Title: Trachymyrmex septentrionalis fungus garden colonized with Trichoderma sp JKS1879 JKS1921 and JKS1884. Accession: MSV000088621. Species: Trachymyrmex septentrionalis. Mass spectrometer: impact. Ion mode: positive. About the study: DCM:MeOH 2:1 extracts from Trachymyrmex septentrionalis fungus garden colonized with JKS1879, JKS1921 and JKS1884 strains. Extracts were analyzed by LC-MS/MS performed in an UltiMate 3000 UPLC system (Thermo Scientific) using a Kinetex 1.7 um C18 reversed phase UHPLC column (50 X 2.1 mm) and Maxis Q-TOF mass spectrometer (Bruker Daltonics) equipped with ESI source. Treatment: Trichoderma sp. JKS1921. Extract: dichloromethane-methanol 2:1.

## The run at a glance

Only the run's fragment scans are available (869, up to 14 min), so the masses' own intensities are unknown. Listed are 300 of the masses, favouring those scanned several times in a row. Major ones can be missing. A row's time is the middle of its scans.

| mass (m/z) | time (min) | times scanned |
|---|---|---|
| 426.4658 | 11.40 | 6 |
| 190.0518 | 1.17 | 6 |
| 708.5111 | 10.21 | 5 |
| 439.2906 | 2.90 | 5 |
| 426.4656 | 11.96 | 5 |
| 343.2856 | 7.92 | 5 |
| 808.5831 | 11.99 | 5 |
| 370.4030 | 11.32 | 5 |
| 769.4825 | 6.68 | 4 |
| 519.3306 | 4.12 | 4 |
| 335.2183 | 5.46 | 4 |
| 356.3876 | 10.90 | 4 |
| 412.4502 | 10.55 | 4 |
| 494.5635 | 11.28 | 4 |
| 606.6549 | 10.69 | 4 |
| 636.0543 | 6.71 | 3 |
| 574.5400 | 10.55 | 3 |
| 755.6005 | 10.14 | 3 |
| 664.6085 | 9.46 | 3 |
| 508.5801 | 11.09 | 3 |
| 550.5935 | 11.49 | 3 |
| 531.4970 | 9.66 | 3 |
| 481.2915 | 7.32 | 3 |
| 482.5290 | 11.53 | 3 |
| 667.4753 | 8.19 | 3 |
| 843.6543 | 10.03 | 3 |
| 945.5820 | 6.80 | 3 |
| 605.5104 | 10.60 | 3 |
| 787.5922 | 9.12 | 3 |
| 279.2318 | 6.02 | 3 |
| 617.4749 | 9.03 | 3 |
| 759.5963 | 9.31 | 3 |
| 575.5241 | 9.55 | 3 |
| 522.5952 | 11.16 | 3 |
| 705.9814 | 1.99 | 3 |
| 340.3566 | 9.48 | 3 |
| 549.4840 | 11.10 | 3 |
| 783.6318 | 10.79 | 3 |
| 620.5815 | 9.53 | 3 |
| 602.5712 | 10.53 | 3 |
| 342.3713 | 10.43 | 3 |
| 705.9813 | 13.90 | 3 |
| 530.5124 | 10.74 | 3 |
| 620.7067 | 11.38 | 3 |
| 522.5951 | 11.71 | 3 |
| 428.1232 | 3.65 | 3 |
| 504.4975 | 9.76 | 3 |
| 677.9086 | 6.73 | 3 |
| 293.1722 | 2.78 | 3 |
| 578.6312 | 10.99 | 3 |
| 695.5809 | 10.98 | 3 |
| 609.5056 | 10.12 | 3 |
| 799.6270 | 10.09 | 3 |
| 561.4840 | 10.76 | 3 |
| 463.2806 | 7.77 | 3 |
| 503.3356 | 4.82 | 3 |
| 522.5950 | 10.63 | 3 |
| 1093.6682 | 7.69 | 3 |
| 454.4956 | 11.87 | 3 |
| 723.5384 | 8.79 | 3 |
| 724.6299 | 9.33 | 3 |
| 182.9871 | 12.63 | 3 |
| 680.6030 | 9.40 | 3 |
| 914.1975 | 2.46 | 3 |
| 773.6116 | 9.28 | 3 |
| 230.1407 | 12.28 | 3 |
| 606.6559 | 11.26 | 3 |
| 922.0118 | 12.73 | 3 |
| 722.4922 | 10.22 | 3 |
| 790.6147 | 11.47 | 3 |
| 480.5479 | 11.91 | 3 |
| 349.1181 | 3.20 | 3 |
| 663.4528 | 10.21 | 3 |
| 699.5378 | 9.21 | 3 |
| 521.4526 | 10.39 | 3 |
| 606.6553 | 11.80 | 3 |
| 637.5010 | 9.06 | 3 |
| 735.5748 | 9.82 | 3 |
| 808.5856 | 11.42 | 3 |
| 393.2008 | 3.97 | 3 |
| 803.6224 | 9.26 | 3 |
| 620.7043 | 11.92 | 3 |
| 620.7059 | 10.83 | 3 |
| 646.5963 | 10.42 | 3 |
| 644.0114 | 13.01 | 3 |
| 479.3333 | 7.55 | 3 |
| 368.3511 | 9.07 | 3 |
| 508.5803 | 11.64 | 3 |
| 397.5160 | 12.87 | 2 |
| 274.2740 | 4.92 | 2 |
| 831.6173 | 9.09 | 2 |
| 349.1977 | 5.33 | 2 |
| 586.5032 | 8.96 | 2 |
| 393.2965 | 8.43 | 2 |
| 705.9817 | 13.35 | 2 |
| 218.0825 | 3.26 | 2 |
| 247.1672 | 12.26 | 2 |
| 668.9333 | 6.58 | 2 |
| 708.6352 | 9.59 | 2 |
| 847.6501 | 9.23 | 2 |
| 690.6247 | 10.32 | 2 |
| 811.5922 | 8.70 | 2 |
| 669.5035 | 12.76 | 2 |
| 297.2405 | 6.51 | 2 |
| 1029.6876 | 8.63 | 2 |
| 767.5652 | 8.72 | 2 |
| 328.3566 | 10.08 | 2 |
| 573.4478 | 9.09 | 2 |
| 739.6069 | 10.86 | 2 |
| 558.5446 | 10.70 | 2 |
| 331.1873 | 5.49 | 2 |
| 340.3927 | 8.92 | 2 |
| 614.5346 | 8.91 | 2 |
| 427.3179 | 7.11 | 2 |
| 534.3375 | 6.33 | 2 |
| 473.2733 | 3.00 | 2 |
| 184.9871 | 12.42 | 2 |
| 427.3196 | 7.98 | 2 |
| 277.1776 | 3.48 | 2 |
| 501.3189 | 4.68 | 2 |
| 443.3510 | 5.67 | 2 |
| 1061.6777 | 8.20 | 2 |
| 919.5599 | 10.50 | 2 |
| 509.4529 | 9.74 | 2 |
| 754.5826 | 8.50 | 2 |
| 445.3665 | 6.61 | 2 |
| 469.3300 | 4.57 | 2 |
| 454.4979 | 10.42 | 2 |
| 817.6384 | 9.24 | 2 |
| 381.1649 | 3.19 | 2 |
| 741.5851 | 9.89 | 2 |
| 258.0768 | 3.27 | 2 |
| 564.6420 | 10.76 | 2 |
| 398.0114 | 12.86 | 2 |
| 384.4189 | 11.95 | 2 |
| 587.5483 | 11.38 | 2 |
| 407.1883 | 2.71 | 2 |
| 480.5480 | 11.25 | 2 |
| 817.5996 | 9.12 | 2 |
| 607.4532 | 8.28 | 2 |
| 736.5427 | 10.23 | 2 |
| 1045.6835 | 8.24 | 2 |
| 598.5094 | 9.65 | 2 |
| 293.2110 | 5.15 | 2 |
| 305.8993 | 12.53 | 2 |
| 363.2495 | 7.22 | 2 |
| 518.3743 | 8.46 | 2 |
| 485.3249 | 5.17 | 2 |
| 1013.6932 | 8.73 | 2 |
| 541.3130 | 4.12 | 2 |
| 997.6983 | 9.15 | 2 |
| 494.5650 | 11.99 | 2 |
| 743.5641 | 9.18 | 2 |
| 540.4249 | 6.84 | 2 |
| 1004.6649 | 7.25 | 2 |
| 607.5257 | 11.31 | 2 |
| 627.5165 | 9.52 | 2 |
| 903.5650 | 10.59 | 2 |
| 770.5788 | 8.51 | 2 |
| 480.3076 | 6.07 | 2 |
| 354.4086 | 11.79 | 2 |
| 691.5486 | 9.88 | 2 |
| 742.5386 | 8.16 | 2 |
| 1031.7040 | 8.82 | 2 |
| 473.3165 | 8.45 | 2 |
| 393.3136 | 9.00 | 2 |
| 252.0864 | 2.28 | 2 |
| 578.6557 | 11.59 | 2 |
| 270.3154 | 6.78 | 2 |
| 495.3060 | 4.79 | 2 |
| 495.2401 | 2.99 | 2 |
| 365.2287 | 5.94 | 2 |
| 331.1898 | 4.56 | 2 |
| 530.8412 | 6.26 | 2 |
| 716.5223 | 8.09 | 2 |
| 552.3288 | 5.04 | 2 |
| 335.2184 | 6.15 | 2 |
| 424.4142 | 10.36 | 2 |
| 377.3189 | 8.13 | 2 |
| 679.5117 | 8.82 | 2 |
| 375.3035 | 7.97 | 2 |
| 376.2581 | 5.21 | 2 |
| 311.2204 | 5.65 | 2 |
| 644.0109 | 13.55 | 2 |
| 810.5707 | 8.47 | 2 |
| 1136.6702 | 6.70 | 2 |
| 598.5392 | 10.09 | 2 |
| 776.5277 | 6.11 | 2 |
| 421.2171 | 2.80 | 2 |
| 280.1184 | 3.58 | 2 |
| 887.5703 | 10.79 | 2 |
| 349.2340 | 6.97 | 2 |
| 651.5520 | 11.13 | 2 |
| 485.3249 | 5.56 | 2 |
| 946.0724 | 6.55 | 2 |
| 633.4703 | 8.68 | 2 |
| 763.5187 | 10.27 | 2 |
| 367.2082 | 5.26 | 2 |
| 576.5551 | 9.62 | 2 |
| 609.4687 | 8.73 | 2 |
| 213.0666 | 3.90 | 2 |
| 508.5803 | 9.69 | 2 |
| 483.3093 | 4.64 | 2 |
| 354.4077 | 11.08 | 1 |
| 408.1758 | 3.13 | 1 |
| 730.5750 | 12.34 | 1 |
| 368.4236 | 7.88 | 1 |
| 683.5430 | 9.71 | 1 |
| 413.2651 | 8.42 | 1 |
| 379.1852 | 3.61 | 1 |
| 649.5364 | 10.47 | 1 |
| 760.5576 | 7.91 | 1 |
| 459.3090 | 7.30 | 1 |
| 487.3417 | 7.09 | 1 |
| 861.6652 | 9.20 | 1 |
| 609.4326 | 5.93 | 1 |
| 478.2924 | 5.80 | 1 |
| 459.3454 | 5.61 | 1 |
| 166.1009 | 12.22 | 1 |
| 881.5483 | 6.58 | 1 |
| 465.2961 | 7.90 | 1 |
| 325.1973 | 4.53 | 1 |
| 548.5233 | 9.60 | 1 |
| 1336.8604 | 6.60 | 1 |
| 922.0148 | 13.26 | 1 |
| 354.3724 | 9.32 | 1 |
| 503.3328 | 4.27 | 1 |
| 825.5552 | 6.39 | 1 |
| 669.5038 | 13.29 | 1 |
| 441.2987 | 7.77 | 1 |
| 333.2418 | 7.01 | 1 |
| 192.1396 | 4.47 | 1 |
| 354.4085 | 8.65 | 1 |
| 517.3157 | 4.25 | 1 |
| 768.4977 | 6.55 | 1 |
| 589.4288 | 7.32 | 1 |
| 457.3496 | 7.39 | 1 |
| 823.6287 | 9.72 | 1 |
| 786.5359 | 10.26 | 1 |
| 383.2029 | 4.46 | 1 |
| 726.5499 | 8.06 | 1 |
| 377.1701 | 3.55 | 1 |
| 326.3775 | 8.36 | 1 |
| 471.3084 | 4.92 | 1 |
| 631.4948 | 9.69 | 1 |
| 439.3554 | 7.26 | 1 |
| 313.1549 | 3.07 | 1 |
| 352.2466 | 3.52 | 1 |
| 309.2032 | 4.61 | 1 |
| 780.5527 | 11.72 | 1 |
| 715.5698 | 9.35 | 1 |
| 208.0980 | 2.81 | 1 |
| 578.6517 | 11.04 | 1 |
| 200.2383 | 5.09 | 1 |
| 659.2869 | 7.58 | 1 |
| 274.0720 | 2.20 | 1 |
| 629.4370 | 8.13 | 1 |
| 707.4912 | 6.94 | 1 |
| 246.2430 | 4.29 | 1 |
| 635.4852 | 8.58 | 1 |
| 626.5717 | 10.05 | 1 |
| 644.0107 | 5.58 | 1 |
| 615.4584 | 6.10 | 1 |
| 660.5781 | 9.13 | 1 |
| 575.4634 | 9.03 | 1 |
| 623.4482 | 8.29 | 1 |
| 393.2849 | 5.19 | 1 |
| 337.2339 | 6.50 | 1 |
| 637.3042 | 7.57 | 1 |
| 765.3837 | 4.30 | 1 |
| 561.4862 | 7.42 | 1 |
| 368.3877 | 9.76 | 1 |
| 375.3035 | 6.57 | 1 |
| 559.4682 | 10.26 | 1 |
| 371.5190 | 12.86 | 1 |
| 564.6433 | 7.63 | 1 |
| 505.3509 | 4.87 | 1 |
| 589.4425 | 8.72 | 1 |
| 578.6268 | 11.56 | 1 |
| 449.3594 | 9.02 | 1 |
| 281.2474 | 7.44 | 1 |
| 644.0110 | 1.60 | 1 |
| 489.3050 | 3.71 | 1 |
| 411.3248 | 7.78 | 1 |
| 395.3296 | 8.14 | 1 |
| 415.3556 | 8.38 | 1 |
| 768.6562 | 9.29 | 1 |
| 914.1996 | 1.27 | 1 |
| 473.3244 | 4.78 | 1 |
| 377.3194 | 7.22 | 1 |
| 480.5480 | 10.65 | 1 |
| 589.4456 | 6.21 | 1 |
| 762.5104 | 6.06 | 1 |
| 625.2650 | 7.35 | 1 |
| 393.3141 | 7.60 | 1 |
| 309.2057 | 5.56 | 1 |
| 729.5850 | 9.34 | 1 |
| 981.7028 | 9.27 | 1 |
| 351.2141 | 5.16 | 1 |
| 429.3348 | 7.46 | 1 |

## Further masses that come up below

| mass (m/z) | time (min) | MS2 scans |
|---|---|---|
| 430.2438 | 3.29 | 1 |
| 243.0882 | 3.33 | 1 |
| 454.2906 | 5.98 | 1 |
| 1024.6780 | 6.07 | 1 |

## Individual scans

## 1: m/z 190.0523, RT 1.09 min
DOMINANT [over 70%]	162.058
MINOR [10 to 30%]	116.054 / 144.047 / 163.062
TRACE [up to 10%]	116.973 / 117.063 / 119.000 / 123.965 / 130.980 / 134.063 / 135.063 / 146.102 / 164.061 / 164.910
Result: Likely formula C7H11NO3S ([M+H]+, ion C7H12NO3S+). This scan alone may not settle the call. Confidence 0.90.
Peak formulas, by exact mass: 116.054 = C5H10NS+ (loss of C2H2O3); 134.063 = C5H12NOS+ (loss of C2O2); 162.058 = C6H12NO2S+ (loss of CO)
Ranked candidates for C7H11NO3S [M+H]+: CC(NC1CCSC1=O)C(=O)O 0.10; CC1(C)SCC(C(=O)O)N1C=O 0.09; 3-[formyl(methyl)amino]thiolane-3-carboxylic acid, CN(C=O)C1(C(=O)O)CCSC1 0.04; 3-formyl-5,5-dimethyl-1,3-thiazolidine-4-carboxylic acid, CC1(C)SCN(C=O)C1C(=O)O 0.03; 6,6-dimethyl-5-oxothiomorpholine-3-carboxylic acid, CC1(C)SCC(C(=O)O)NC1=O 0.03; not listed 0.71

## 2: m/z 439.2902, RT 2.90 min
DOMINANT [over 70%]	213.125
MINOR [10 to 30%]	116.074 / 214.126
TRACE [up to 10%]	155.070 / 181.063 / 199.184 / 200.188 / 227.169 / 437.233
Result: Likely formula C22H38N4O5 ([M+H]+, ion C22H39N4O5+). Confidence 0.94.
Peak formulas, by exact mass: 213.125 = C10H17N2O3+
Ranked candidates for C22H38N4O5 [M+H]+: CCC(C)C(N)C(=O)NC(CC(C)C)C(=O)N1CCCC1C(=O)N1CCCC1C(=O)O 0.15; CCC(C)C(NC(=O)C(N)CC(C)C)C(=O)N1CCCC1C(=O)N1CCCC1C(=O)O (in silico) 0.06; CC(C)CC(N)C(=O)NC(CC(C)C)C(=O)N1CCCC1C(=O)N1CCCC1C(=O)O (in silico) 0.05; CCC(C)C(N)C(=O)NC(C(=O)N1CCCC1C(=O)N1CCCC1C(=O)O)C(C)CC (in silico) 0.04; not listed 0.70

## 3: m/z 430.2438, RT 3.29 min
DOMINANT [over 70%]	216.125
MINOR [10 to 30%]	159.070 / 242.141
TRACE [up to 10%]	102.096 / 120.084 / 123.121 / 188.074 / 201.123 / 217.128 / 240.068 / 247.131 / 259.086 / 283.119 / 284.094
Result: Tentatively COC(=O)CCC(=O)OCCN1C(C)(C)CC(OC(=O)CCC(=O)OC)CC1(C)C (C21H35NO8, [M+H]+). This scan alone may not settle the call. Confidence 0.55.
Peak formulas, by exact mass: 159.070 = C10H9NO+•; 216.125 = C10H18NO4+; 242.141 = C12H20NO4+ (loss of C9H16O4); 283.119 = C14H19O6+ (loss of C7H17NO2)
Ranked candidates for C21H35NO8 [M+H]+: COC(=O)CCC(=O)OCCN1C(C)(C)CC(OC(=O)CCC(=O)OC)CC1(C)C 0.55; not listed 0.45

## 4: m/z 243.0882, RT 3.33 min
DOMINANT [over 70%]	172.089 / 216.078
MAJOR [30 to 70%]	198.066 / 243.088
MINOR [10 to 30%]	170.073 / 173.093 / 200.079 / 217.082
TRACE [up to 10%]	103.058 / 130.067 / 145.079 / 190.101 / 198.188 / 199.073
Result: Level 2: lumichrome | C12H10N4O2 | [M+H]+ | Cc1cc2nc3nc(O)nc(O)c3nc2cc1C.
Peak formulas, by exact mass: 170.073 = C10H8N3+ (loss of C2H3NO2); 198.066 = C11H8N3O+ (loss of CH3NO); 216.078 = C11H10N3O2+ (loss of HCN); 243.088 = C12H11N4O2+ (precursor)

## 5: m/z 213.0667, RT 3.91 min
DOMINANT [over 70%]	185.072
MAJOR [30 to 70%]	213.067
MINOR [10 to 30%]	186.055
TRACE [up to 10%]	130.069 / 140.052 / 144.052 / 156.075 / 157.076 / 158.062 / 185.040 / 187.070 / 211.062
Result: [M+H]+ of C12H8N2O2, probably 2-Amino-3H-phenoxazin-3-one, Nc1cc2nc3ccccc3oc-2cc1=O. This scan alone may not settle the call. Confidence 0.79.
Peak formulas, by exact mass: 158.062 = C10H8NO+ (loss of C2HNO); 185.072 = C11H9N2O+ (loss of CO); 186.055 = C11H8NO2+ (loss of HCN)
Ranked candidates for C12H8N2O2 [M+H]+: 2-Amino-3H-phenoxazin-3-one, Nc1cc2nc3ccccc3oc-2cc1=O 0.79; not listed 0.21

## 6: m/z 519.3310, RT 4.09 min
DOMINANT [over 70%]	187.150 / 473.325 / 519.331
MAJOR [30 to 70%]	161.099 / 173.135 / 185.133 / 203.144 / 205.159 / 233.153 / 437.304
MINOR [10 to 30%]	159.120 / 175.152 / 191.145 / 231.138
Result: Likely formula C30H46O7 ([M+H]+, ion C30H47O7+). Confidence 0.99.
Peak formulas, by exact mass: 173.135 = C13H17+; 185.133 = C14H17+; 187.150 = C14H19+; 191.145 = C13H19O+; 203.144 = C14H19O+; 205.159 = C14H21O+; 231.138 = C15H19O2+; 233.153 = C15H21O2+; 437.304 = C29H41O3+; 519.331 = C30H47O7+ (precursor)

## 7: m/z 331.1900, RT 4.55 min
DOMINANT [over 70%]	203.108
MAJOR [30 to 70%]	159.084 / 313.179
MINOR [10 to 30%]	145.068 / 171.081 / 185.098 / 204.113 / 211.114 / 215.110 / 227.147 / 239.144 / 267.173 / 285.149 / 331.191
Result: [M+H]+ of C20H26O4; probably 15-Hydroxy-7-oxodehydroabietic acid, CC(C)(O)c1ccc2c(c1)C(=O)CC1C(C)(C(=O)O)CCCC21C or a near isomer. Confidence 0.73.
Peak formulas, by exact mass: 171.081 = C12H11O+ (loss of C8H16O3); 185.098 = C13H13O+ (loss of C7H14O3); 203.108 = C13H15O2+ (loss of C7H12O2); 211.114 = C15H15O+ (loss of C5H12O3); 239.144 = C17H19O+ (loss of C3H8O3); 285.149 = C18H21O3+ (loss of C2H6O); 313.179 = C20H25O3+ (loss of H2O); 331.191 = C20H27O4+ (precursor)
Ranked candidates for C20H26O4 [M+H]+: 15-Hydroxy-7-oxodehydroabietic acid, CC(C)(O)c1ccc2c(c1)C(=O)CC1C(C)(C(=O)O)CCCC21C 0.45; CC(CO)c1ccc2c(c1)C(=O)CC1C(C)(C(=O)O)CCCC21C (in silico) 0.03; not listed 0.52

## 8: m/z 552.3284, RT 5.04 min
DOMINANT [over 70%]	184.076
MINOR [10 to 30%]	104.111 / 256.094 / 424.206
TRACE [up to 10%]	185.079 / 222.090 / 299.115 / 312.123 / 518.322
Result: A weak lead: LPC 18:2;O2, C26H50NO9P, [M+H]+. Confidence 0.92.
Peak formulas, by exact mass: 222.090 = C8H17NO4P+; 256.094 = C8H19NO6P+; 312.123 = C11H23NO7P+

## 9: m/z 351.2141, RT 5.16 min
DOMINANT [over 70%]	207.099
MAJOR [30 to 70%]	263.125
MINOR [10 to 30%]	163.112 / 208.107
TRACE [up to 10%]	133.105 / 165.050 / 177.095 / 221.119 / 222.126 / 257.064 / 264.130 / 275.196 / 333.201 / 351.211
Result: A weak lead: FA 18:2;O3, C18H32O5, [M+Na]+. This scan alone may not settle the call. Confidence 0.63.
Peak formulas, by exact mass: 163.112 = C11H15O+; 207.099 = C10H16NaO3+ (loss of C8H16O2)

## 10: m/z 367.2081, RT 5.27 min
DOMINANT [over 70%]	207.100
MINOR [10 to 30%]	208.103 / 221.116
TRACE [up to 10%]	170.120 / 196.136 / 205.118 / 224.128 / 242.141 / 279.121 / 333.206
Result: A weak lead: FA 18:2;O4, C18H32O6, [M+Na]+. Confidence 0.54.
Peak formulas, by exact mass: 207.100 = C10H16NaO3+ (loss of C8H16O3); 221.116 = C11H18NaO3+ (loss of C7H14O3); 279.121 = C13H20NaO5+ (loss of C5H12O)

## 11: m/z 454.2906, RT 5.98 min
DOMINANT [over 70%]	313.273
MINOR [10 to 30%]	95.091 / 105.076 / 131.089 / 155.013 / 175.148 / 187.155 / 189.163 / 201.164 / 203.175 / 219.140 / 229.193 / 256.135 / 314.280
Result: Level 3: LPE 16:0 | C21H44NO7P | [M+H]+.
Peak formulas, by exact mass: 175.148 = C13H19+; 201.164 = C15H21+; 219.140 = C14H19O2+

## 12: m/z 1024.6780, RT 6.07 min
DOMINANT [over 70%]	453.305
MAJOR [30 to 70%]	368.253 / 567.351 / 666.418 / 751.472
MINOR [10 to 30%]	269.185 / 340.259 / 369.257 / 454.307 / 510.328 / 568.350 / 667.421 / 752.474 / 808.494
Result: [M+H]+ of C49H89N11O12; probably Hypocrin NPDG D, CCCCCCCC(=O)NC(C)(C)C(=O)NCC(=O)NC(C(=O)NC(C)(C)C(=O)NCC(=O)NCC(=O)NC(C(=O)NC(C)(C)C(=O)NCC(=O)NC(C(=O)NC(CO)CC(C)C)C(C)C)C(C)C)C(C)C or a near isomer. Confidence 0.75.

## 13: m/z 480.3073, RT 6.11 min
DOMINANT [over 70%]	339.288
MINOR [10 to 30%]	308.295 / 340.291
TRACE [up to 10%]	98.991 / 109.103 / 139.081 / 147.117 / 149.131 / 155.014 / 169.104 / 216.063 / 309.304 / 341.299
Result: LPE 18:1, C23H46NO7P, [M+H]+; lysophosphatidylethanolamine by its class-specific fragments.
Peak formulas, by exact mass: 216.063 = C5H15NO6P+; 308.295 = C20H38NO+ (loss of C3H9O6P)

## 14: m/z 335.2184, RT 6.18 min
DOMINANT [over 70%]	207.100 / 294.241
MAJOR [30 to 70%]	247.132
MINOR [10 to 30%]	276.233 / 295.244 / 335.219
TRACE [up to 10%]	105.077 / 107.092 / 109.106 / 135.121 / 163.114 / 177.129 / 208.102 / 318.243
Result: A weak lead: FA 18:2;O2, C18H32O4, [M+Na]+. Confidence 0.51.
Peak formulas, by exact mass: 177.129 = C12H17O+; 207.100 = C10H16NaO3+ (loss of C8H16O); 247.132 = C13H20NaO3+ (loss of C5H12O); 335.219 = C18H32NaO4+ (precursor)

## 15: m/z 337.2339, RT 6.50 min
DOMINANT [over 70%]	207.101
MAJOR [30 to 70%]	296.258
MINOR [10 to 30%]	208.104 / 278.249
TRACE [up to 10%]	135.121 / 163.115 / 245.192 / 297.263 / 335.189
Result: Tentatively Dibutyl sebacate, CCCCOC(=O)CCCCCCCCC(=O)OCCCC (C18H34O4, [M+Na]+). This scan alone may not settle the call. Confidence 0.53.
Peak formulas, by exact mass: 207.101 = C10H16NaO3+ (loss of C8H18O)
Ranked candidates for C18H34O4 [M+Na]+: Dibutyl sebacate, CCCCOC(=O)CCCCCCCCC(=O)OCCCC 0.53; not listed 0.47

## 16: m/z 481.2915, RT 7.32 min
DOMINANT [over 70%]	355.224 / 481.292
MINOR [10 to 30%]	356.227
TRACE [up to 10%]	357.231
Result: Likely formula C28H42O5 ([M+Na]+, ion C28H42NaO5+). Confidence 0.78. Likely class: Prenol lipids. This scan alone may not settle the call.
Peak formulas, by exact mass: 355.224 = C21H32NaO3+ (loss of C7H10O2); 481.292 = C28H42NaO5+ (precursor)
Ranked candidates for C28H42O5 [M+Na]+: Chaxine B, CC(C)C(C)C=CC(C)C1CCC2C(=CC(=O)OC3(C)CCC(O)CC3=O)C(=O)CCC21C 0.29; CC(C)C(C)C=CC(C)C1CCC2C(=CC(=O)OC3CCC(C)(O)C(=O)C3)C(=O)CCC21C 0.04; not listed 0.67

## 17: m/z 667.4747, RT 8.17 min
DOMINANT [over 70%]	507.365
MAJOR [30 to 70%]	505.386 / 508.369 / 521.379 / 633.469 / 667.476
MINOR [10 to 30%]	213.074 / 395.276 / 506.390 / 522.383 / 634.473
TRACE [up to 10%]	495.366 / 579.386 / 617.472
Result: Likely formula C36H68O9 ([M+Na]+, ion C36H68NaO9+). Confidence 0.75.
Peak formulas, by exact mass: 213.074 = C8H14NaO5+; 395.276 = C21H40NaO5+; 495.366 = C27H52NaO6+ (loss of C9H16O3); 505.386 = C29H54NaO5+ (loss of C7H14O4); 507.365 = C28H52NaO6+ (loss of C8H16O3); 579.386 = C31H56NaO8+ (loss of C5H12O); 667.476 = C36H68NaO9+ (precursor)

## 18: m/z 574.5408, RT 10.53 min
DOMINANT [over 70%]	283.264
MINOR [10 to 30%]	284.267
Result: Tentatively 2-[2-(2-dodecoxyethoxy)ethoxy]ethyl hexadecanoate, CCCCCCCCCCCCCCCC(=O)OCCOCCOCCOCCCCCCCCCCCC or a related isomer (C34H68O5, [M+NH4]+). Confidence 0.52.
Peak formulas, by exact mass: 283.264 = C18H35O2+

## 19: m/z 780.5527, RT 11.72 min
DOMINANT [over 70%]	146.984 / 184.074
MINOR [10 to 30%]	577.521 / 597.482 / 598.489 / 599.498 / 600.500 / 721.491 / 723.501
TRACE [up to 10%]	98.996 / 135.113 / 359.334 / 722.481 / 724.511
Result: Likely the lipid PC 36:5 (C44H78NO8P, [M+H]+). Confidence 0.79.
Peak formulas, by exact mass: 146.984 = C4H4O4P+; 184.074 = C5H15NO4P+; 359.334 = C25H43O+; 577.521 = C37H69O4+; 598.489 = C38H64NO4+ (loss of C6H15O4P); 600.500 = C38H66NO4+ (loss of C6H13O4P); 722.481 = C40H69NO8P+ (loss of C4H10); 723.501 = C41H72O8P+ (loss of C3H7N)

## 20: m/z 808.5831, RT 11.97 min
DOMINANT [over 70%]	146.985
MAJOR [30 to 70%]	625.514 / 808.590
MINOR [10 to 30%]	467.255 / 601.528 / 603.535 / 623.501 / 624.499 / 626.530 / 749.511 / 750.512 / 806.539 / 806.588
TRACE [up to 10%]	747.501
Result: Likely the lipid PC 38:5 (C46H82NO8P, [M+H]+). Confidence 0.75.
Peak formulas, by exact mass: 146.985 = C4H4O4P+; 467.255 = C25H40O6P+; 603.535 = C39H71O4+; 623.501 = C34H72O7P+ (loss of C12H11NO); 749.511 = C43H74O8P+ (loss of C3H9N); 750.512 = C42H73NO8P+ (loss of C4H10)

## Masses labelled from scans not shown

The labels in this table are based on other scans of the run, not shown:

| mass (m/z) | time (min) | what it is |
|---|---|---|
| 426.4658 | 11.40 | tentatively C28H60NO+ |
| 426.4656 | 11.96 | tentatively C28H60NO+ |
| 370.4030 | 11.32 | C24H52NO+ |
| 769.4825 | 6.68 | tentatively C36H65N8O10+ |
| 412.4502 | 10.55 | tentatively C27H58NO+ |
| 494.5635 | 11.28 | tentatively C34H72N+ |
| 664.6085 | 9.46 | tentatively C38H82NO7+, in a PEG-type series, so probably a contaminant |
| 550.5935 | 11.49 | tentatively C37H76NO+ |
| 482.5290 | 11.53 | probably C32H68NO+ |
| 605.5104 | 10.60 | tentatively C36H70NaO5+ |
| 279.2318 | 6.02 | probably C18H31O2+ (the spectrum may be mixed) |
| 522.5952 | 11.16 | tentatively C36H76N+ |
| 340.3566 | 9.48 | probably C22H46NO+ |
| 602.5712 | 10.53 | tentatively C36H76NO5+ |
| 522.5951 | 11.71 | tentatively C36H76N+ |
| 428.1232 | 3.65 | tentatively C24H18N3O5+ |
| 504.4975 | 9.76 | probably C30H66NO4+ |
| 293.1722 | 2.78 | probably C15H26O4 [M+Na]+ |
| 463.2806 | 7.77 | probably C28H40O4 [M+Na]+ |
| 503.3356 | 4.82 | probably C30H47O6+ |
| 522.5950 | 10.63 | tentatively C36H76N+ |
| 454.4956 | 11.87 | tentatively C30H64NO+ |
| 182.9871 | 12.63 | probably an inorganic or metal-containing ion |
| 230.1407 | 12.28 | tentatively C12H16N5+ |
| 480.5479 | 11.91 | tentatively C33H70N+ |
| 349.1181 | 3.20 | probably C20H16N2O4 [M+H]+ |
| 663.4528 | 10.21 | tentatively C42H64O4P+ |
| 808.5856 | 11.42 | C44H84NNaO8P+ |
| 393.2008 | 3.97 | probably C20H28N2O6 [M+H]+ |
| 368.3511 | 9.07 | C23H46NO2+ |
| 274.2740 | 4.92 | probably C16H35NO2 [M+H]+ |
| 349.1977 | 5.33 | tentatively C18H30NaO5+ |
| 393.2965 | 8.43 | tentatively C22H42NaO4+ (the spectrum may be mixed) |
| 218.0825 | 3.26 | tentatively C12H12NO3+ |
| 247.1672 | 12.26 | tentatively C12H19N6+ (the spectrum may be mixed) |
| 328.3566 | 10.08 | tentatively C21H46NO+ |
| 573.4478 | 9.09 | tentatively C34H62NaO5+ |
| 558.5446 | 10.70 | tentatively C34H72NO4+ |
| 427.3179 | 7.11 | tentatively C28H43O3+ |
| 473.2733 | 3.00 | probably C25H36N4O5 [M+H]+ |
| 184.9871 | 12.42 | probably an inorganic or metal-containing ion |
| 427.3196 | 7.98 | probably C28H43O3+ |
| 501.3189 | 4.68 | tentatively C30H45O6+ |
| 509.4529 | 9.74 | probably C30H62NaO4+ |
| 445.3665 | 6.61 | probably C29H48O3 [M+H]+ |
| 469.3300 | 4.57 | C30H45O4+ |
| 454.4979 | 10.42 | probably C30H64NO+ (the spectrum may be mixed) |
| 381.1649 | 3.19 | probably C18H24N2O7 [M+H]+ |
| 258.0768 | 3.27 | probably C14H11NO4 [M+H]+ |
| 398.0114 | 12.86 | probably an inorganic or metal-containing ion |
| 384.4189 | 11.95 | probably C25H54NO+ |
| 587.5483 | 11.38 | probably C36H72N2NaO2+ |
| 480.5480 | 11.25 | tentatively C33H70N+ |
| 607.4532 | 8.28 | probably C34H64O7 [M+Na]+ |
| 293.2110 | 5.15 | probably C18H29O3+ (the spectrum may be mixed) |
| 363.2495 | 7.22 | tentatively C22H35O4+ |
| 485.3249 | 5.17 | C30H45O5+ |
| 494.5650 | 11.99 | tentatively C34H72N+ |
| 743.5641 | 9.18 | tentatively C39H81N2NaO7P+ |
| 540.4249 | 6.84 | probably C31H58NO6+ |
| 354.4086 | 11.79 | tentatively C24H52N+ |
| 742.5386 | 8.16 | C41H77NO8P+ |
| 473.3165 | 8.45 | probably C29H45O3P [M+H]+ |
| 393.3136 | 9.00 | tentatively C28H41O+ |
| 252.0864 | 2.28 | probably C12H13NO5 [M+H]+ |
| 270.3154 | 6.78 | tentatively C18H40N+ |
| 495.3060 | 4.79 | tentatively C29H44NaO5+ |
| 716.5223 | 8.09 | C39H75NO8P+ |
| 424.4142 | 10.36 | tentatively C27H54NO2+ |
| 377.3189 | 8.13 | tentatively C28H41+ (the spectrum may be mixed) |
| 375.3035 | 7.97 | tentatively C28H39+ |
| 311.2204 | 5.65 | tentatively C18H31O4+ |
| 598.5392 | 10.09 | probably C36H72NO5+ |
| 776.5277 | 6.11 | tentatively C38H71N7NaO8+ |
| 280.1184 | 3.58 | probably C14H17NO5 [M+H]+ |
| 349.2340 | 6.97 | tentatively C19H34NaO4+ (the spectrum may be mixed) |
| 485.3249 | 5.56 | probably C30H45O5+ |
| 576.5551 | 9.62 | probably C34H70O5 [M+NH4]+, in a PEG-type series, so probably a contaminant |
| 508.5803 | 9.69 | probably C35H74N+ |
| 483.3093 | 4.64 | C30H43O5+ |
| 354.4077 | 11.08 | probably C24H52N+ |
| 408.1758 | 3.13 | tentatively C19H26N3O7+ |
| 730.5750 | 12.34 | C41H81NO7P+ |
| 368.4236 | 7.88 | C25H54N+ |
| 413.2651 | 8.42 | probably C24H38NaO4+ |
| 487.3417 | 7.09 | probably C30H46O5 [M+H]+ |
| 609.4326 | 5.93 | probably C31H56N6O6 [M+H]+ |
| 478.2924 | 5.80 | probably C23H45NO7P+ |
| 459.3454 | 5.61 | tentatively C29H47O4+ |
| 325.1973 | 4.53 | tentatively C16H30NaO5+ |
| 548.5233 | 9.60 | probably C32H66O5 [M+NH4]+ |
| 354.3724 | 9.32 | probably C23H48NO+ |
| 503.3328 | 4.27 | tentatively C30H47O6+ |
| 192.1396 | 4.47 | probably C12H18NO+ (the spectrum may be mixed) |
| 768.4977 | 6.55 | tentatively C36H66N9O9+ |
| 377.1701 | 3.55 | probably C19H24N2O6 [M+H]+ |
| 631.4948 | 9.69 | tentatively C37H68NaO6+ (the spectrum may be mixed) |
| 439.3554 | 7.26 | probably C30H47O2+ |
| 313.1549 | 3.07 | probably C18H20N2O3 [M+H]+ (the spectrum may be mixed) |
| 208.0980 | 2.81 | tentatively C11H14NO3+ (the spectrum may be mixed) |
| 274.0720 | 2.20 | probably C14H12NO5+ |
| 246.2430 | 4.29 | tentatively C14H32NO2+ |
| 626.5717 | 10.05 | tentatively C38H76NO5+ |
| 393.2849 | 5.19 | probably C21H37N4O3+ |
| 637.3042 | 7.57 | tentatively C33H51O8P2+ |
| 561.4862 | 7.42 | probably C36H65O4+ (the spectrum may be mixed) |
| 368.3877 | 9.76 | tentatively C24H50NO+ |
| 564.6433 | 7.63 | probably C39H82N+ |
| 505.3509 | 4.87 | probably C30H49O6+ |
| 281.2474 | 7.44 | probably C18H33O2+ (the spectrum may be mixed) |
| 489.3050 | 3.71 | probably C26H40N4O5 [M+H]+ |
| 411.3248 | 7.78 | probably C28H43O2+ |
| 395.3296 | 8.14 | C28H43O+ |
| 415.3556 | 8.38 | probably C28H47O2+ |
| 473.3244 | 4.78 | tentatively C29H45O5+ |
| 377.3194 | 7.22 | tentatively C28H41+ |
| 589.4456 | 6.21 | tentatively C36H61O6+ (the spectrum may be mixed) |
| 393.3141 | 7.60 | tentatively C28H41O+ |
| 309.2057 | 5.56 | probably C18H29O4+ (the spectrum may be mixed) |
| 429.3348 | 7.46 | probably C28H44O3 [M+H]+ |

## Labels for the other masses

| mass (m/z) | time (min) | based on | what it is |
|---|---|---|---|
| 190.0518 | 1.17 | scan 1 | probably C7H11NO3S [M+H]+ |
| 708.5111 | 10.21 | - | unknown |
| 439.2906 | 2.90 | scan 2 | probably C22H38N4O5 [M+H]+ |
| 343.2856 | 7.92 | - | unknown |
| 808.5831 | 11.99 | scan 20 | likely PC 38:5, C46H82NO8P [M+H]+ |
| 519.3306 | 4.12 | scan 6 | probably C30H46O7 [M+H]+ |
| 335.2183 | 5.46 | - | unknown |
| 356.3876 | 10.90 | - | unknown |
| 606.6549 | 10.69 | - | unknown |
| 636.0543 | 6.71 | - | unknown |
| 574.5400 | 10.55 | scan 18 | tentatively 2-[2-(2-dodecoxyethoxy)ethoxy]ethyl hexadecanoate or an isomer, C34H68O5 [M+NH4]+, usually a lab contaminant |
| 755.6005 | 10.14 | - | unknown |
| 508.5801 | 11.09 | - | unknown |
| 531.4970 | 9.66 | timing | probably [M+H]+ of the molecule that gives 548.5233 (C32H66O5) |
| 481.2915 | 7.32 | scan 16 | probably C28H42O5 [M+Na]+ |
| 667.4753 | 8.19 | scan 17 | probably C36H68O9 [M+Na]+ |
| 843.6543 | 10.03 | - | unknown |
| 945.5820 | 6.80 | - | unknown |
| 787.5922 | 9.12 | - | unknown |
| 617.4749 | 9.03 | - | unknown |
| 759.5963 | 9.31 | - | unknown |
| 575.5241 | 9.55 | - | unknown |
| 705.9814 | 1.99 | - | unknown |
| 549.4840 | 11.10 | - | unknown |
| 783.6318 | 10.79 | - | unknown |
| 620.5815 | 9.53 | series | probably a PEG-type polymer or detergent, in a series 44.026 Da apart in neutral mass |
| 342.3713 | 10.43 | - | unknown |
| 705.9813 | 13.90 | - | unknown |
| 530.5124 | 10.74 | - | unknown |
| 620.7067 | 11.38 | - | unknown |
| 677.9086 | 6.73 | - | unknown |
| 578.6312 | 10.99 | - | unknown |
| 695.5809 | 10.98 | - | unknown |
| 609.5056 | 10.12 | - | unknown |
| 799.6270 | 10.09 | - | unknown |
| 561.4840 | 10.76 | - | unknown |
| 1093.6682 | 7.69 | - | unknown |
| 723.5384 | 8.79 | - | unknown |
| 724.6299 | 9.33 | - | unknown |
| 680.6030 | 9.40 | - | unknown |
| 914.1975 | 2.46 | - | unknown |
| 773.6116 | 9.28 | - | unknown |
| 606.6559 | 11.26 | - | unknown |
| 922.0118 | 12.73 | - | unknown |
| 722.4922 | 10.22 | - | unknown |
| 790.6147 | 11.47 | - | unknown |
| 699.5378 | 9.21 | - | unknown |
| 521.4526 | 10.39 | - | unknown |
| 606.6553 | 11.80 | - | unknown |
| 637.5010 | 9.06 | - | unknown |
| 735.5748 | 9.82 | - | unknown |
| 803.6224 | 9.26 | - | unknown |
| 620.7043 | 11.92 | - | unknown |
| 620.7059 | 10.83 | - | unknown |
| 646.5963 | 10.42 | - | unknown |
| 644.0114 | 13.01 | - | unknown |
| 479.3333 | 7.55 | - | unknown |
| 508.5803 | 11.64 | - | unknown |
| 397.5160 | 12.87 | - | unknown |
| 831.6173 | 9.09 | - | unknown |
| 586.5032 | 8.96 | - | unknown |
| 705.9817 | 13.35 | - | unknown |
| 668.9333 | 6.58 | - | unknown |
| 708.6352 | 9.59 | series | probably a PEG-type polymer or detergent, in a series 44.026 Da apart in neutral mass |
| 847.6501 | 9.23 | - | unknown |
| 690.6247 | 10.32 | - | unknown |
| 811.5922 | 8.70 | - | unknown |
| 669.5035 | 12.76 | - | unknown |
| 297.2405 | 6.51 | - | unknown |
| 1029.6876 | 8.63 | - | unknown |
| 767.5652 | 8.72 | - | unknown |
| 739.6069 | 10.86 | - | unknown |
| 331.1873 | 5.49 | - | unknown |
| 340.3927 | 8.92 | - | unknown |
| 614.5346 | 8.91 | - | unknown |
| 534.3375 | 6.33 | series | probably a PEG-type polymer or detergent, in a series 44.026 Da apart in neutral mass |
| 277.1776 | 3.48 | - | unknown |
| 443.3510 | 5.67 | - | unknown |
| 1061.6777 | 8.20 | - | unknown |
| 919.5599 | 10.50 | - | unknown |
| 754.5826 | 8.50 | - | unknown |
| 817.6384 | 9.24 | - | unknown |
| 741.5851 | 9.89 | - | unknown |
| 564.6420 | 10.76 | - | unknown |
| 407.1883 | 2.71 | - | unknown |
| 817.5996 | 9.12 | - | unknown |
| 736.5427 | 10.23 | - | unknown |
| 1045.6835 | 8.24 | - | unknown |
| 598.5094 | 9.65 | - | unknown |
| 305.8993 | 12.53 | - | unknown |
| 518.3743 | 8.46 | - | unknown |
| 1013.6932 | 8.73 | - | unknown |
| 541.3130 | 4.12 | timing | probably [M+Na]+ of the molecule that gives 519.3306 (C30H46O7) |
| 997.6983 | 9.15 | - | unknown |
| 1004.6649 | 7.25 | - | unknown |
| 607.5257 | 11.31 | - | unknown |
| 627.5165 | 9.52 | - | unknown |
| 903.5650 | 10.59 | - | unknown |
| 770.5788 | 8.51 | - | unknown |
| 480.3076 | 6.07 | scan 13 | LPE 18:1, C23H46NO7P [M+H]+ |
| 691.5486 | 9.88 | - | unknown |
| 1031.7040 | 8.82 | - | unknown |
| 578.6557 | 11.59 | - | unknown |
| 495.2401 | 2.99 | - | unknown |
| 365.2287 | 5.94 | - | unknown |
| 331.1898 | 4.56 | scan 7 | likely 15-Hydroxy-7-oxodehydroabietic acid or an isomer, C20H26O4 [M+H]+ |
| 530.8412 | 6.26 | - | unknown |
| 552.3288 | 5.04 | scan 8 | tentatively LPC 18:2;O2, C26H50NO9P [M+H]+ |
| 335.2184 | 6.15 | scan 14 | tentatively FA 18:2;O2, C18H32O4 [M+Na]+ |
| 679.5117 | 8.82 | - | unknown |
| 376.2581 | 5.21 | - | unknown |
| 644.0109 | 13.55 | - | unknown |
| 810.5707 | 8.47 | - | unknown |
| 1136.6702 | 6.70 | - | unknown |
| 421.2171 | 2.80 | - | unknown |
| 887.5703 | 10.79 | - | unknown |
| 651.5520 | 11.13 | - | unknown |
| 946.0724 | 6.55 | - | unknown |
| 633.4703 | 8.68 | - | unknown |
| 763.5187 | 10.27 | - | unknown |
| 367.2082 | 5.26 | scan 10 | tentatively FA 18:2;O4, C18H32O6 [M+Na]+ |
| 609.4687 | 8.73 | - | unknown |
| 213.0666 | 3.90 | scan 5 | likely 2-Amino-3H-phenoxazin-3-one, C12H8N2O2 [M+H]+ |
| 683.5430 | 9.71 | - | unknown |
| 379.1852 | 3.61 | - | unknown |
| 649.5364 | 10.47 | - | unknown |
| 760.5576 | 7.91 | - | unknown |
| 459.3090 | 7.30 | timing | probably [M+H]+ of the molecule that gives 481.2915 (C28H42O5) |
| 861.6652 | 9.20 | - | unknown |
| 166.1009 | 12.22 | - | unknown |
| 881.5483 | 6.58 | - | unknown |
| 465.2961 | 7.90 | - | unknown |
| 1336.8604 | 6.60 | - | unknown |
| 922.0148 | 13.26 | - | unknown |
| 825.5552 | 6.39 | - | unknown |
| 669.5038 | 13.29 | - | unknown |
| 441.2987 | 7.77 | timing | probably [M+H]+ of the molecule that gives 463.2806 (C28H40O4) |
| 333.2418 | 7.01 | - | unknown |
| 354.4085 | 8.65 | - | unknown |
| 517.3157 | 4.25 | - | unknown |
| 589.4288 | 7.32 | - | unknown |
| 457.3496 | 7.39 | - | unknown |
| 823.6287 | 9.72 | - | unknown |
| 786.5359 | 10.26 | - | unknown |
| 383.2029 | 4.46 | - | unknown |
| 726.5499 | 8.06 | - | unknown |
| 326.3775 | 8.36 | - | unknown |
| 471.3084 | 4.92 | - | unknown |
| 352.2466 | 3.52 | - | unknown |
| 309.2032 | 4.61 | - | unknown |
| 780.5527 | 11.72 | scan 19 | likely PC 36:5, C44H78NO8P [M+H]+ |
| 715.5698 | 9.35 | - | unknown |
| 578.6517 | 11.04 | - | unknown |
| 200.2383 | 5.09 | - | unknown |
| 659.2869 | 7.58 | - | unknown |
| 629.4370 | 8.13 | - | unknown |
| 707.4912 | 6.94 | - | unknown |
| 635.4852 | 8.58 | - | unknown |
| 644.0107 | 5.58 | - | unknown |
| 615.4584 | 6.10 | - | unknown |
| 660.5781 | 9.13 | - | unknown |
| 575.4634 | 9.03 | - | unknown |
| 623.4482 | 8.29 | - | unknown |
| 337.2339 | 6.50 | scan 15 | tentatively Dibutyl sebacate, C18H34O4 [M+Na]+, usually a lab contaminant |
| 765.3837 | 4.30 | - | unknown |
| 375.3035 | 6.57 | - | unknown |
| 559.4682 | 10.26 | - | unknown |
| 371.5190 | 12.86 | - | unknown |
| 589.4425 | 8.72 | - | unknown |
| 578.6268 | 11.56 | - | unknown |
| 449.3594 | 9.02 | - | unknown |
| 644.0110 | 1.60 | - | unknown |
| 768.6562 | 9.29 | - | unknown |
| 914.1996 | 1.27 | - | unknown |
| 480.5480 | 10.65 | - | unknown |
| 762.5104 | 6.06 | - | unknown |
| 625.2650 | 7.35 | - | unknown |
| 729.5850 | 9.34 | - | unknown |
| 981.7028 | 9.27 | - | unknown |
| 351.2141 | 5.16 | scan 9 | tentatively FA 18:2;O3, C18H32O5 [M+Na]+ |
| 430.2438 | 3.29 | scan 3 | tentatively COC(=O)CCC(=O)OCCN1C(C)(C)CC(OC(=O)CCC(=O)OC)CC1(C)C, C21H35NO8 [M+H]+, usually a lab contaminant |
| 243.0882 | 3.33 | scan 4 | putatively lumichrome, C12H10N4O2 [M+H]+ |
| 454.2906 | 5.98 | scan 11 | LPE 16:0, C21H44NO7P [M+H]+ |
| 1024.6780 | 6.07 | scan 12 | likely Hypocrin NPDG D or an isomer, C49H89N11O12 [M+H]+ |

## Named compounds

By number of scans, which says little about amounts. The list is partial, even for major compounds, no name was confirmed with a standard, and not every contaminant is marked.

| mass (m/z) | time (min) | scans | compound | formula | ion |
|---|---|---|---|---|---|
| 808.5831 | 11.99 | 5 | likely PC 38:5 | C46H82NO8P | [M+H]+ |
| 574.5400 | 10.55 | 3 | tentatively 2-[2-(2-dodecoxyethoxy)ethoxy]ethyl hexadecanoate or an isomer, usually a lab contaminant | C34H68O5 | [M+NH4]+ |
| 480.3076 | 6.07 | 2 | LPE 18:1 | C23H46NO7P | [M+H]+ |
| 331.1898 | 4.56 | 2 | likely 15-Hydroxy-7-oxodehydroabietic acid or an isomer | C20H26O4 | [M+H]+ |
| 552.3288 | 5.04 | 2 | tentatively LPC 18:2;O2 | C26H50NO9P | [M+H]+ |
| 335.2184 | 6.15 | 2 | tentatively FA 18:2;O2 | C18H32O4 | [M+Na]+ |
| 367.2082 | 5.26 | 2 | tentatively FA 18:2;O4 | C18H32O6 | [M+Na]+ |
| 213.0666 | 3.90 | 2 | likely 2-Amino-3H-phenoxazin-3-one | C12H8N2O2 | [M+H]+ |
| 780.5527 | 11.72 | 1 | likely PC 36:5 | C44H78NO8P | [M+H]+ |
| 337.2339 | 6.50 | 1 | tentatively Dibutyl sebacate, usually a lab contaminant | C18H34O4 | [M+Na]+ |
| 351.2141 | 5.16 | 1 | tentatively FA 18:2;O3 | C18H32O5 | [M+Na]+ |
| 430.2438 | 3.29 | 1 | tentatively COC(=O)CCC(=O)OCCN1C(C)(C)CC(OC(=O)CCC(=O)OC)CC1(C)C, usually a lab contaminant | C21H35NO8 | [M+H]+ |
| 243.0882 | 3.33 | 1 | putatively lumichrome | C12H10N4O2 | [M+H]+ |
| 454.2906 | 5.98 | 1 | LPE 16:0 | C21H44NO7P | [M+H]+ |
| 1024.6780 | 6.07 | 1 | likely Hypocrin NPDG D or an isomer | C49H89N11O12 | [M+H]+ |